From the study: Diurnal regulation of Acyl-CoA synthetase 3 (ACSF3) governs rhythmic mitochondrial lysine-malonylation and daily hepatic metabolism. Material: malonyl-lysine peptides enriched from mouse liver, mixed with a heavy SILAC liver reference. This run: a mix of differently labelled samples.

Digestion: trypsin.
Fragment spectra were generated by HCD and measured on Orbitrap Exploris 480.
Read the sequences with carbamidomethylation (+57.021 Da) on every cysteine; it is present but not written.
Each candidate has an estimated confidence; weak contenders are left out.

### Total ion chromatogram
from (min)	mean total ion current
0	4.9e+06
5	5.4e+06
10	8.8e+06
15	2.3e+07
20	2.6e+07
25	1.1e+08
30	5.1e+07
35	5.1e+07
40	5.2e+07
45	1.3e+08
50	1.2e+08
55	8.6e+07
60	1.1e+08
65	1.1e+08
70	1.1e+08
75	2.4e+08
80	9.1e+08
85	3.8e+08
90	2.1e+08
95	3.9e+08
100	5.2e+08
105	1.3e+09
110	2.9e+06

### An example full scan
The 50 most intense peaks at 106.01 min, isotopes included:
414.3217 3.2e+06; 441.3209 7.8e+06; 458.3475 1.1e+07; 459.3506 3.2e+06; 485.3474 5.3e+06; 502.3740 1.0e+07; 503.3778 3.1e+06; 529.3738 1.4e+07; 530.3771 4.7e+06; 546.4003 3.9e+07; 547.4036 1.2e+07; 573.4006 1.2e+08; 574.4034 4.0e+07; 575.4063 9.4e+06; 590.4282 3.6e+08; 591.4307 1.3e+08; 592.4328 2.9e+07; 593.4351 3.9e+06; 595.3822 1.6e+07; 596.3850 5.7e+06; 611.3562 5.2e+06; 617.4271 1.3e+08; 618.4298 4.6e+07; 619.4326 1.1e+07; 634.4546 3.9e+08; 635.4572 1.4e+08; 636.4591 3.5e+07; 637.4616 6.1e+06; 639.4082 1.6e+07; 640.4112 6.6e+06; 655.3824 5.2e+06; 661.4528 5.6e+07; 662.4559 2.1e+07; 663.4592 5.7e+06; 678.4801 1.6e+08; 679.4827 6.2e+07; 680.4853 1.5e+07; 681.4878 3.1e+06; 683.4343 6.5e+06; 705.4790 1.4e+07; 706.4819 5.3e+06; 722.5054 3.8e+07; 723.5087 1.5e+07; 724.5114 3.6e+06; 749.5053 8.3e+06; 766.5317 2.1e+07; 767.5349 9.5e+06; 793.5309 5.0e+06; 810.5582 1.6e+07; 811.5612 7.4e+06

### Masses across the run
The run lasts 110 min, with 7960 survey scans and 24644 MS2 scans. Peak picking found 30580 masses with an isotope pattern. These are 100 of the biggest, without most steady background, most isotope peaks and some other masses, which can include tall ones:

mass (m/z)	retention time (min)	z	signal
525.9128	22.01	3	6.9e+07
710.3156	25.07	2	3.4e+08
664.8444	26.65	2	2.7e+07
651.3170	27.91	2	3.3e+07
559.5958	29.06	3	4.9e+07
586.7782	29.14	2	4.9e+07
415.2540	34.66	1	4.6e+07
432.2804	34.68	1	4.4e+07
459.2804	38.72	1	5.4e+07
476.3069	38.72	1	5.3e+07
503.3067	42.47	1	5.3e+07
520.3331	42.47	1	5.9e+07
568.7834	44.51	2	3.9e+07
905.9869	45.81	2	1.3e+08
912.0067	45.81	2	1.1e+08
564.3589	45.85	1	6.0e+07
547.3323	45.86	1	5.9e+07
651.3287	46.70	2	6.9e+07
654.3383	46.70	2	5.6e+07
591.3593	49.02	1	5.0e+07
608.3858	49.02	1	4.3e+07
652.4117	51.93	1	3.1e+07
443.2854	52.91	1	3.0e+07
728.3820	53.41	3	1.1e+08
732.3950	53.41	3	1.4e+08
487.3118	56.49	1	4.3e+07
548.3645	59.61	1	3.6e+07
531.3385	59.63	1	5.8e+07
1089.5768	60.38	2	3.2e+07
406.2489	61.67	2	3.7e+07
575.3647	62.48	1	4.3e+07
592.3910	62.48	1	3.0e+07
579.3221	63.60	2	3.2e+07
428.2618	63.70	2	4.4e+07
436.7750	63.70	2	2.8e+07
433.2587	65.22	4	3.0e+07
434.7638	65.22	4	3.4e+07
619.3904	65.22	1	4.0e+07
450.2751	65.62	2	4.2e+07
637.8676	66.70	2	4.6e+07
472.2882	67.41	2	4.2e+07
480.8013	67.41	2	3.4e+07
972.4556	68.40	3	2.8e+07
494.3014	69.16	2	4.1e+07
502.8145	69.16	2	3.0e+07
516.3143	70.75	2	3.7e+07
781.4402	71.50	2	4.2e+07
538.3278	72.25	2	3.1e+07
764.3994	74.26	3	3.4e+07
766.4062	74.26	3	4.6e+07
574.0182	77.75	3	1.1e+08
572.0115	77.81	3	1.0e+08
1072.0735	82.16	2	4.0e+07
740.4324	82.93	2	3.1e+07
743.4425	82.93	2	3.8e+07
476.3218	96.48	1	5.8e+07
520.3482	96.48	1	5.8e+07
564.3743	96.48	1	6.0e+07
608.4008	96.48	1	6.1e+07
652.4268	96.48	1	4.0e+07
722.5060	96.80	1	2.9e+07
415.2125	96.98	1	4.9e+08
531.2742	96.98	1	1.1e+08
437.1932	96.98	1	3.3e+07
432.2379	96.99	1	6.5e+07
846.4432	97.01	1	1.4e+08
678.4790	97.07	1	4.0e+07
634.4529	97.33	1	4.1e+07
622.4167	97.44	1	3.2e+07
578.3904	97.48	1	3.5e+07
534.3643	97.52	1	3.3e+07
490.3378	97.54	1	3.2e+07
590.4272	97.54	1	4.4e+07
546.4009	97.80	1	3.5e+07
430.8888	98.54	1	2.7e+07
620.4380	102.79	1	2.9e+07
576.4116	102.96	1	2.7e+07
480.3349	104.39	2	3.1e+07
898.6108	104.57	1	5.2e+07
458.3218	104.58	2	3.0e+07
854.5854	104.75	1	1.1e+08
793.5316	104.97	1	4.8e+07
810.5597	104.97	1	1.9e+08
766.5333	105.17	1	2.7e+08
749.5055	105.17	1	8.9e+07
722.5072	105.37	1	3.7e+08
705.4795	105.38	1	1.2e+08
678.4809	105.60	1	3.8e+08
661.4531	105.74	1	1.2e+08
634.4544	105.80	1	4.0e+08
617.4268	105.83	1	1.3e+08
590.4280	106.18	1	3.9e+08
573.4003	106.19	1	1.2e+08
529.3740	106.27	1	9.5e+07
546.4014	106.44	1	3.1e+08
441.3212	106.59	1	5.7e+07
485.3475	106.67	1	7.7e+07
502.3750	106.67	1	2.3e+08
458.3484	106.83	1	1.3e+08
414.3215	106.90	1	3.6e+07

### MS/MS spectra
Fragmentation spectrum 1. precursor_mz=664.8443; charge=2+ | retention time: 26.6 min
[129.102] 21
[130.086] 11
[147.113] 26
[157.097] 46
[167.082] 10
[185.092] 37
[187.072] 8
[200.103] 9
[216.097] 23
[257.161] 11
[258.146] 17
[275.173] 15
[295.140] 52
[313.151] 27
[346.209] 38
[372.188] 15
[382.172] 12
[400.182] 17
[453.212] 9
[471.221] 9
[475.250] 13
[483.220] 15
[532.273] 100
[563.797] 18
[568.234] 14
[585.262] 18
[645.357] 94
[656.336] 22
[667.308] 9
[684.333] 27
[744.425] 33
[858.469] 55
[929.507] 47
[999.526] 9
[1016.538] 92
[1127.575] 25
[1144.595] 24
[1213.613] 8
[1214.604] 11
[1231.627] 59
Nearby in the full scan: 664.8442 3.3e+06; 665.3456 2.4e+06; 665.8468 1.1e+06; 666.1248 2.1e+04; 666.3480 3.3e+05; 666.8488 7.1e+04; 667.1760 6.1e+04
Proposed peptide: PSQSANVLGEAQK (confidence 99%)
Annotation:
* 129.102 = y_1-H2O
* 130.086 = y_1-NH3
* 147.113 = y_1
* 157.097 = a_2
* 167.082 = b_2-H2O
* 185.092 = b_2
* 187.072 = internal GE
* 200.103 = internal AQ
* 216.097 = internal SQ
* 257.161 = y_2-H2O
* 258.146 = y_2-NH3
* 275.173 = y_2
* 295.140 = b_3-H2O
* 313.151 = b_3
* 346.209 = y_3
* 372.188 = a_4
* 382.172 = b_4-H2O
* 400.182 = b_4
* 453.212 = b_5-H2O
* 471.221 = b_5
* 475.250 = y_4
* 532.273 = y_5
* 563.797 = y_11-H2O++
* 568.234 = b_6-NH3
* 585.262 = b_6
* 645.357 = y_6
* 656.336 = p-NH3++
* 667.308 = b_7-NH3
* 684.333 = b_7
* 744.425 = y_7
* 858.469 = y_8
* 929.507 = y_9
* 1016.538 = y_10
* 1127.575 = y_11-NH3
* 1144.595 = y_11
* 1213.613 = y_12-H2O
* 1214.604 = y_12-NH3
* 1231.627 = y_12

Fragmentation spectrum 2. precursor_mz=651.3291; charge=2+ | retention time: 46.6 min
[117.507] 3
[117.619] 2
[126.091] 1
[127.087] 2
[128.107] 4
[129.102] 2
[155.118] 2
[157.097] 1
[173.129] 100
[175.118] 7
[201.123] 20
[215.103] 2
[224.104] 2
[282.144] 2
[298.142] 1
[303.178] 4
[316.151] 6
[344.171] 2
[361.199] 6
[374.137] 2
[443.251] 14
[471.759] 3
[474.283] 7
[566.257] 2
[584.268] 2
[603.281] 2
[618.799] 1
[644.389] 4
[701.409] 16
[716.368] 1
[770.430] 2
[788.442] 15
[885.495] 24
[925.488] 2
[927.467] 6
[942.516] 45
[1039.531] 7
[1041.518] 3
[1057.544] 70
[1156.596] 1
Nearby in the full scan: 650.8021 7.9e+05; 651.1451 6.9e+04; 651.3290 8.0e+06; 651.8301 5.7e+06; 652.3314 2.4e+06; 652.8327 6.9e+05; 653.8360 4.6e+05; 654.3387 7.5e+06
Proposed peptide: TVDGPSGK[Malonyl]LWR (confidence 98%)
Annotation:
* 173.129 = a_2
* 175.118 = y_1
* 201.123 = b_2
* 298.142 = b_3-H2O
* 316.151 = b_3
* 344.171 = y_2-NH3
* 361.199 = y_2
* 474.283 = y_3

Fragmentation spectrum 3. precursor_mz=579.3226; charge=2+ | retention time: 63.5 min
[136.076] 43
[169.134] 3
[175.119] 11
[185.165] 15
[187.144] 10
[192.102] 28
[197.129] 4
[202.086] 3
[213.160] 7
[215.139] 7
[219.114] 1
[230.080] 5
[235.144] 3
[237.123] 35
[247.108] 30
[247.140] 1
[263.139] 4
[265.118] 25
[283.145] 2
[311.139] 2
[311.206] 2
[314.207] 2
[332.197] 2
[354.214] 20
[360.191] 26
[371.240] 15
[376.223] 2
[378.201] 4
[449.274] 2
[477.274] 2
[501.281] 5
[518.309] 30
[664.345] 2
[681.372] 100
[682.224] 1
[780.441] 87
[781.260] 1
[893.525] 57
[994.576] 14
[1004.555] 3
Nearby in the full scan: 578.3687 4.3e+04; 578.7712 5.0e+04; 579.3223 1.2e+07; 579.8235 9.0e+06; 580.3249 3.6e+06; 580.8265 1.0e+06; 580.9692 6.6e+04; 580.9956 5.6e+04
Proposed peptide: YTIVYFPVR (confidence 99%)
Annotation:
* 136.076 = immonium Y
* 169.134 = internal PV-CO
* 175.119 = y_1
* 185.165 = internal IV-CO
* 187.144 = internal TI-CO
* 197.129 = internal PV
* 213.160 = internal IV
* 215.139 = internal TI
* 235.144 = internal VY-CO
* 237.123 = a_2
* 247.108 = b_2-H2O
* 263.139 = internal VY
* 265.118 = b_2
* 283.145 = internal YF-CO
* 311.139 = internal YF
* 314.207 = internal TIV
* 354.214 = y_3-NH3
* 360.191 = b_3-H2O
* 371.240 = y_3
* 376.223 = internal IVY
* 378.201 = b_3
* 449.274 = a_4
* 477.274 = b_4
* 501.281 = y_4-NH3
* 518.309 = y_4
* 664.345 = y_5-NH3
* 681.372 = y_5
* 780.441 = y_6
* 893.525 = y_7
* 994.576 = y_8

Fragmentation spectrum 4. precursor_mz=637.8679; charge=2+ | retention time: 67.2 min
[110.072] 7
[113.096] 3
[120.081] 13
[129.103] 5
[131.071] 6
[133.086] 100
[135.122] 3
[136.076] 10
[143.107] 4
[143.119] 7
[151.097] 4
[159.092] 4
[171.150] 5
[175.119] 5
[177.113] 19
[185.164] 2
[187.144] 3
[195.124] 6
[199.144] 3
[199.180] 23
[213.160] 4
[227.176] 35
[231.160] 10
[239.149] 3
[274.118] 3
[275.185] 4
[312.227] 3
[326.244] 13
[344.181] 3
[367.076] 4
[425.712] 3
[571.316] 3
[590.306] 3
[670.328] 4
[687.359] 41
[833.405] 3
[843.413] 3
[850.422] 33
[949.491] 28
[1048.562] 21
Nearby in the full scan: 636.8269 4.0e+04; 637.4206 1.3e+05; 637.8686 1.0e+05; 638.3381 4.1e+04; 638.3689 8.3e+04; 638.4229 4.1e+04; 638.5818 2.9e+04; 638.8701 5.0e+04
Proposed peptide: LLVVYPWTQR (confidence 99%)
Annotation:
* 136.076 = immonium Y
* 159.092 = immonium W
* 171.150 = internal VV-CO
* 175.119 = y_1
* 185.164 = internal LV-CO
* 199.144 = internal VV
* 199.180 = a_2
* 213.160 = internal LV
* 227.176 = b_2
* 312.227 = internal LVV
* 326.244 = b_3
* 344.181 = y_5++
* 425.712 = y_6++
* 590.306 = y_4
* 670.328 = y_5-NH3
* 687.359 = y_5
* 850.422 = y_6
* 949.491 = y_7
* 1048.562 = y_8

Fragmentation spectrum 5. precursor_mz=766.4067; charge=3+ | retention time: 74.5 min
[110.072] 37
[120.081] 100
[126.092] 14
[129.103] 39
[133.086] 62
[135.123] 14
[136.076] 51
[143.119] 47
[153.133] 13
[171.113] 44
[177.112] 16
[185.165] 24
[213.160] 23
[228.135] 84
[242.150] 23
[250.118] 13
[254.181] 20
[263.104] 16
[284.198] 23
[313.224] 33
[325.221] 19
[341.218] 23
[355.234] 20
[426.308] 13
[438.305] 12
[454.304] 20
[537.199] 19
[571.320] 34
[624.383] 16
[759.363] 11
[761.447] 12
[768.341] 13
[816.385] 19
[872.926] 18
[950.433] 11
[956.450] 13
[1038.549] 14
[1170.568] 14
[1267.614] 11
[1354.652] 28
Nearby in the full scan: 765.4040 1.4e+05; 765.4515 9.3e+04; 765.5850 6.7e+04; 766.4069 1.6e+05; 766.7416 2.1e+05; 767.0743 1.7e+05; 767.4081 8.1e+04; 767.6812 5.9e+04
Proposed peptide: VAGLLVLNYSNDYNHWLATK[Label:13C(6)] (confidence 99%)
Annotation:
* 110.072 = immonium H
* 135.123 = y_1-H2O
* 136.076 = immonium Y
* 143.119 = a_2
* 153.133 = y_1
* 171.113 = b_2
* 185.165 = internal LV-CO
* 213.160 = internal LV
* 228.135 = b_3
* 242.150 = internal AGL
* 254.181 = y_2
* 284.198 = internal GLL
* 313.224 = a_4
* 325.221 = y_3
* 341.218 = b_4
* 355.234 = internal AGLL
* 426.308 = a_5
* 438.305 = y_4
* 454.304 = b_5
* 624.383 = y_5
* 759.363 = y_12++
* 761.447 = y_6
* 816.385 = y_13++
* 872.926 = y_14++
* 1038.549 = y_8
* 1267.614 = y_10
* 1354.652 = y_11

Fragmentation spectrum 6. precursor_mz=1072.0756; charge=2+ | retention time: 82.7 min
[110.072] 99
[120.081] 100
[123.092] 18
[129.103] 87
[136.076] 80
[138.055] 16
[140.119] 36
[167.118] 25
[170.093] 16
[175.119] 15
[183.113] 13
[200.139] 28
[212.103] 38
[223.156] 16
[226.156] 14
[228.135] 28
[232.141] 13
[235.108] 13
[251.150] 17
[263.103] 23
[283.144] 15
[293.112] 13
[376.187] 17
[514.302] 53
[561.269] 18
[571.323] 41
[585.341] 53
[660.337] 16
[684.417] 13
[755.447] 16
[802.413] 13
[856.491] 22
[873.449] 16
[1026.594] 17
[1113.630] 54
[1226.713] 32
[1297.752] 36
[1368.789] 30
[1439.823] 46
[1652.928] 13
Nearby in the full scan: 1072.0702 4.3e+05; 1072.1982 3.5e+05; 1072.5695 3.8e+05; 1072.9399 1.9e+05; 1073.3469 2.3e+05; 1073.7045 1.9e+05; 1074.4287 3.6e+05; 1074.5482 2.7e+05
Proposed peptide: DFLAGGVAAAISK[Malonyl]TAVAPIER (confidence 99%)
Annotation:
* 120.081 = immonium F
* 175.119 = y_1
* 228.135 = internal GVA
* 235.108 = a_2
* 263.103 = b_2
* 376.187 = b_3
* 514.302 = y_4
* 561.269 = b_6
* 585.341 = y_5
* 660.337 = b_7
* 755.447 = y_7
* 802.413 = b_9
* 856.491 = y_8
* 873.449 = b_10

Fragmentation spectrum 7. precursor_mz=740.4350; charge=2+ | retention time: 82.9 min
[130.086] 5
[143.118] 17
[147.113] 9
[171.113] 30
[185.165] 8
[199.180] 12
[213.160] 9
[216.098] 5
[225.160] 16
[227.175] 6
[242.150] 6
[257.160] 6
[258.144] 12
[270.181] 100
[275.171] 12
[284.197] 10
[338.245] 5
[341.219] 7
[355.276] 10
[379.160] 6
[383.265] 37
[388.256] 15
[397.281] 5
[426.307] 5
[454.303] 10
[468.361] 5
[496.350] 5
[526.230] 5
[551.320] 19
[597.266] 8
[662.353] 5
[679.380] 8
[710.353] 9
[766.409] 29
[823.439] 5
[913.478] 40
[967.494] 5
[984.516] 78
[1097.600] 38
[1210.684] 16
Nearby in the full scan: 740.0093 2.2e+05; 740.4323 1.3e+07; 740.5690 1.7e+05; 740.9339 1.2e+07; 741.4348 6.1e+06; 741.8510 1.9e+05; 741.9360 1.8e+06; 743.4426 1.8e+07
Proposed peptide: GLVLIAFSQYLQK (confidence 99%)
Annotation:
* 130.086 = y_1-NH3
* 143.118 = a_2
* 147.113 = y_1
* 171.113 = b_2
* 185.165 = internal LV-CO
* 199.180 = internal LI-CO
* 213.160 = internal LV
* 216.098 = internal SQ
* 227.175 = internal LI
* 242.150 = internal LQ
* 257.160 = y_2-H2O
* 258.144 = y_2-NH3
* 270.181 = b_3
* 275.171 = y_2
* 379.160 = internal SQY
* 383.265 = b_4
* 388.256 = y_3
* 397.281 = internal VLIA
* 496.350 = b_5
* 526.230 = internal FSQY
* 551.320 = y_4
* 662.353 = y_5-NH3
* 679.380 = y_5
* 766.409 = y_6
* 913.478 = y_7
* 967.494 = y_8-NH3
* 984.516 = y_8
* 1097.600 = y_9
* 1210.684 = y_10

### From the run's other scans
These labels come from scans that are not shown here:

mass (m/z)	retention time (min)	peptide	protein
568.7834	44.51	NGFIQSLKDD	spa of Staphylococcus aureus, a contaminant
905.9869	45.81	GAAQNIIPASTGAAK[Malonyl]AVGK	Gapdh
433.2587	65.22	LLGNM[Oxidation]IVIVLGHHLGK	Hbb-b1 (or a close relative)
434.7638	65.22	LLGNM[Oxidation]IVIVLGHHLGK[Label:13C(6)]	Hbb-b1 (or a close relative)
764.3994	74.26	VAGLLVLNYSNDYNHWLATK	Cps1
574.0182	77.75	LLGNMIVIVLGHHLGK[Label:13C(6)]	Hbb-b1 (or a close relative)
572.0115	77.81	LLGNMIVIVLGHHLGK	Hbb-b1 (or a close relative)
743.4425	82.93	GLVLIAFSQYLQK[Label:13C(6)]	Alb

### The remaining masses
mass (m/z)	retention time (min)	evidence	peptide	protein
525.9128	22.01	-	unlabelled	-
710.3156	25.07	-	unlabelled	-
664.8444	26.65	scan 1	PSQSANVLGEAQK	spa of Staphylococcus aureus, a contaminant
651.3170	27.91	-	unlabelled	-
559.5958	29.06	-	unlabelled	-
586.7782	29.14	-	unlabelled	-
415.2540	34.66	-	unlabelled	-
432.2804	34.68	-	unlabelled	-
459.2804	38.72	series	probably a PEG-type polymer or detergent, one of a series 44.026 Da apart in neutral mass	-
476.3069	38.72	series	probably a PEG-type polymer or detergent, one of a series 44.026 Da apart in neutral mass	-
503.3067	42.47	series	probably a PEG-type polymer or detergent, one of a series 44.026 Da apart in neutral mass	-
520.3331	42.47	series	probably a PEG-type polymer or detergent, one of a series 44.026 Da apart in neutral mass	-
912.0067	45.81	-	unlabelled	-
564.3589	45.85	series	probably a PEG-type polymer or detergent, one of a series 44.026 Da apart in neutral mass	-
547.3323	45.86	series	probably a PEG-type polymer or detergent, one of a series 44.026 Da apart in neutral mass	-
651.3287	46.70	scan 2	TVDGPSGK[Malonyl]LWR	Gapdh
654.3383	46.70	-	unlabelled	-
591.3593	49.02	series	probably a PEG-type polymer or detergent, one of a series 44.026 Da apart in neutral mass	-
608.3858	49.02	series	probably a PEG-type polymer or detergent, one of a series 44.026 Da apart in neutral mass	-
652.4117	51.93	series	probably a PEG-type polymer or detergent, one of a series 44.026 Da apart in neutral mass	-
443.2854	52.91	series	probably a PEG-type polymer or detergent, one of a series 44.026 Da apart in neutral mass	-
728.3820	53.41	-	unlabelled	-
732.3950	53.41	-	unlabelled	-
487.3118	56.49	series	probably a PEG-type polymer or detergent, one of a series 44.026 Da apart in neutral mass	-
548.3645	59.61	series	probably a PEG-type polymer or detergent, one of a series 44.026 Da apart in neutral mass	-
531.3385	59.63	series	probably a PEG-type polymer or detergent, one of a series 44.026 Da apart in neutral mass	-
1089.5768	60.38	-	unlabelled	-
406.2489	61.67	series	probably a PEG-type polymer or detergent, one of a series 44.026 Da apart in neutral mass	-
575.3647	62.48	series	probably a PEG-type polymer or detergent, one of a series 44.026 Da apart in neutral mass	-
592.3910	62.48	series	probably a PEG-type polymer or detergent, one of a series 44.026 Da apart in neutral mass	-
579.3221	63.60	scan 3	YTIVYFPVR	Gstp1
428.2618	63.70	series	probably a PEG-type polymer or detergent, one of a series 44.026 Da apart in neutral mass	-
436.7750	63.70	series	probably a PEG-type polymer or detergent, one of a series 44.026 Da apart in neutral mass	-
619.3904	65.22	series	probably a PEG-type polymer or detergent, one of a series 44.026 Da apart in neutral mass	-
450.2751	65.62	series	probably a PEG-type polymer or detergent, one of a series 44.026 Da apart in neutral mass	-
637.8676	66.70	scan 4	LLVVYPWTQR	Hbb-b1 (or a close relative)
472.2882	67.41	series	probably a PEG-type polymer or detergent, one of a series 44.026 Da apart in neutral mass	-
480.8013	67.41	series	probably a PEG-type polymer or detergent, one of a series 44.026 Da apart in neutral mass	-
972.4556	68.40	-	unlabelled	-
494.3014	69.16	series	probably a PEG-type polymer or detergent, one of a series 44.026 Da apart in neutral mass	-
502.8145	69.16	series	probably a PEG-type polymer or detergent, one of a series 44.026 Da apart in neutral mass	-
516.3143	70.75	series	probably a PEG-type polymer or detergent, one of a series 44.026 Da apart in neutral mass	-
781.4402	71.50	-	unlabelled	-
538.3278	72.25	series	probably a PEG-type polymer or detergent, one of a series 44.026 Da apart in neutral mass	-
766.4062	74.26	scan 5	VAGLLVLNYSNDYNHWLATK[Label:13C(6)]	Cps1
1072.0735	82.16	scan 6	DFLAGGVAAAISK[Malonyl]TAVAPIER	Slc25a5
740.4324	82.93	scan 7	GLVLIAFSQYLQK	Alb
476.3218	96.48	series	probably a PEG-type polymer or detergent, one of a series 44.026 Da apart in neutral mass	-
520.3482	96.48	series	probably a PEG-type polymer or detergent, one of a series 44.026 Da apart in neutral mass	-
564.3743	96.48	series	probably a PEG-type polymer or detergent, one of a series 44.026 Da apart in neutral mass	-
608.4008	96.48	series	probably a PEG-type polymer or detergent, one of a series 44.026 Da apart in neutral mass	-
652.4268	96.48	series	probably a PEG-type polymer or detergent, one of a series 44.026 Da apart in neutral mass	-
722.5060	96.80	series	probably a PEG-type polymer or detergent, one of a series 44.026 Da apart in neutral mass	-
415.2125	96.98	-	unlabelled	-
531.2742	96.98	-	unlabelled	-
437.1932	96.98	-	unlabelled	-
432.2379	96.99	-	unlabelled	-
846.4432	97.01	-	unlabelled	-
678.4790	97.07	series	probably a PEG-type polymer or detergent, one of a series 44.026 Da apart in neutral mass	-
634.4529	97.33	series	probably a PEG-type polymer or detergent, one of a series 44.026 Da apart in neutral mass	-
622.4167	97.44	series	probably a PEG-type polymer or detergent, one of a series 44.026 Da apart in neutral mass	-
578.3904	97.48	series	probably a PEG-type polymer or detergent, one of a series 44.026 Da apart in neutral mass	-
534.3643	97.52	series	probably a PEG-type polymer or detergent, one of a series 44.026 Da apart in neutral mass	-
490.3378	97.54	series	probably a PEG-type polymer or detergent, one of a series 44.026 Da apart in neutral mass	-
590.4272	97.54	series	probably a PEG-type polymer or detergent, one of a series 44.026 Da apart in neutral mass	-
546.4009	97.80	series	probably a PEG-type polymer or detergent, one of a series 44.026 Da apart in neutral mass	-
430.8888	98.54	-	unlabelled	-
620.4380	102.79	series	probably a PEG-type polymer or detergent, one of a series 44.026 Da apart in neutral mass	-
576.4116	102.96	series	probably a PEG-type polymer or detergent, one of a series 44.026 Da apart in neutral mass	-
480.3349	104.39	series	probably a PEG-type polymer or detergent, one of a series 44.026 Da apart in neutral mass	-
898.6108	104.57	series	probably a PEG-type polymer or detergent, one of a series 44.026 Da apart in neutral mass	-
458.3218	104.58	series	probably a PEG-type polymer or detergent, one of a series 44.026 Da apart in neutral mass	-
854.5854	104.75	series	probably a PEG-type polymer or detergent, one of a series 44.026 Da apart in neutral mass	-
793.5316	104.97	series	probably a PEG-type polymer or detergent, one of a series 44.026 Da apart in neutral mass	-
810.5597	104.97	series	probably a PEG-type polymer or detergent, one of a series 44.026 Da apart in neutral mass	-
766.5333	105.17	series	probably a PEG-type polymer or detergent, one of a series 44.026 Da apart in neutral mass	-
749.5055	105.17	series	probably a PEG-type polymer or detergent, one of a series 44.026 Da apart in neutral mass	-
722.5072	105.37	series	probably a PEG-type polymer or detergent, one of a series 44.026 Da apart in neutral mass	-
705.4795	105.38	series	probably a PEG-type polymer or detergent, one of a series 44.026 Da apart in neutral mass	-
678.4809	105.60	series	probably a PEG-type polymer or detergent, one of a series 44.026 Da apart in neutral mass	-
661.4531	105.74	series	probably a PEG-type polymer or detergent, one of a series 44.026 Da apart in neutral mass	-
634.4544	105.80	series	probably a PEG-type polymer or detergent, one of a series 44.026 Da apart in neutral mass	-
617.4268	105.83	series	probably a PEG-type polymer or detergent, one of a series 44.026 Da apart in neutral mass	-
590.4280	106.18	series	probably a PEG-type polymer or detergent, one of a series 44.026 Da apart in neutral mass	-
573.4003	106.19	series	probably a PEG-type polymer or detergent, one of a series 44.026 Da apart in neutral mass	-
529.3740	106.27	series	probably a PEG-type polymer or detergent, one of a series 44.026 Da apart in neutral mass	-
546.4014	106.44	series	probably a PEG-type polymer or detergent, one of a series 44.026 Da apart in neutral mass	-
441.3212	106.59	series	probably a PEG-type polymer or detergent, one of a series 44.026 Da apart in neutral mass	-
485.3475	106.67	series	probably a PEG-type polymer or detergent, one of a series 44.026 Da apart in neutral mass	-
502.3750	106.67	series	probably a PEG-type polymer or detergent, one of a series 44.026 Da apart in neutral mass	-
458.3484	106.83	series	probably a PEG-type polymer or detergent, one of a series 44.026 Da apart in neutral mass	-
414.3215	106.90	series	probably a PEG-type polymer or detergent, one of a series 44.026 Da apart in neutral mass	-

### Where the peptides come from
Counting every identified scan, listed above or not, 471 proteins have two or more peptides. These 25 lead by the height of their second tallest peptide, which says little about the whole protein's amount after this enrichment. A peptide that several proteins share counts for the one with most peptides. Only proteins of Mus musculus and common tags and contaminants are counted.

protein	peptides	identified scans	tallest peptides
Glyceraldehyde-3-phosphate dehydrogenase (Gapdh, P16858)	24	46	1.3e+08 6.9e+07 4.9e+06
Carbamoyl-phosphate synthase [ammonia], mitochondrial (Cps1, Q8C196)	79	172	5.4e+07 4.6e+07 9.3e+06
Hemoglobin subunit beta-1 (Hbb-b1, P02088)	22	116	1.1e+08 4.6e+07 8.4e+06
Immunoglobulin G-binding protein A (spa, P38507, Staphylococcus aureus), a common contaminant	35	54	3.9e+07 2.7e+07 1.3e+07
Acyl-CoA-binding protein (Dbi, P31786)	7	15	2.7e+07 1.5e+07 1.7e+06
Hemoglobin subunit alpha (Hba, P01942)	15	39	2.1e+07 1.1e+07 7.7e+06
Glutathione S-transferase P 1 (Gstp1, P19157)	20	32	3.2e+07 9.3e+06 9.3e+06
Fructose-bisphosphate aldolase B (Aldob, Q91Y97)	29	48	9.3e+06 9.1e+06 2.8e+06
Fatty acid-binding protein, liver (Fabp1, P12710)	13	29	8.9e+06 8.4e+06 7.6e+06
ADP/ATP translocase 2 (Slc25a5, P51881)	11	21	4.0e+07 8.4e+06 8.2e+06
Carbonic anhydrase 3 (Ca3, P16015)	17	35	1.9e+07 8.0e+06 3.1e+06
Cytosolic 10-formyltetrahydrofolate dehydrogenase (Aldh1l1, Q8R0Y6)	59	100	1.5e+07 7.8e+06 6.6e+06
Cytochrome c (CYCS, P62894, Bos taurus), a common contaminant	4	6	1.2e+07 7.3e+06 8.8e+05
Albumin (Alb, P07724)	31	53	3.8e+07 6.8e+06 2.6e+06
Arginase-1 (Arg1, Q61176)	22	38	7.0e+06 6.2e+06 3.0e+06
Protein disulfide-isomerase (P4hb, P09103)	24	47	7.8e+06 5.7e+06 1.5e+06
Elongation factor 1-alpha 1 (Eef1a1, P10126)	26	43	6.6e+06 5.3e+06 2.3e+06
Glutathione S-transferase Mu 1 (Gstm1, P10649)	24	57	1.9e+07 4.6e+06 2.6e+06
Serine beta-lactamase-like protein LACTB, mitochondrial (Lactb, Q9EP89)	4	7	1.4e+07 3.9e+06 2.7e+05
Actin, cytoplasmic 2 (Actg1, P63260) (or a close relative)	19	34	5.7e+06 3.3e+06 2.9e+06
Argininosuccinate synthase (Ass1, P16460)	34	57	9.9e+06 3.2e+06 3.1e+06
Fatty acid synthase (Fasn, P19096)	62	86	3.3e+06 3.1e+06 2.7e+06
Histone H2B type 1-C/E/G (H2bc4, Q6ZWY9) (or a close relative)	8	11	3.3e+06 3.1e+06 2.0e+06
Alcohol dehydrogenase 1 (Adh1, P00329)	25	46	7.2e+06 2.7e+06 2.0e+06
Glycine N-methyltransferase (Gnmt, Q9QXF8)	16	22	7.2e+06 2.7e+06 8.0e+05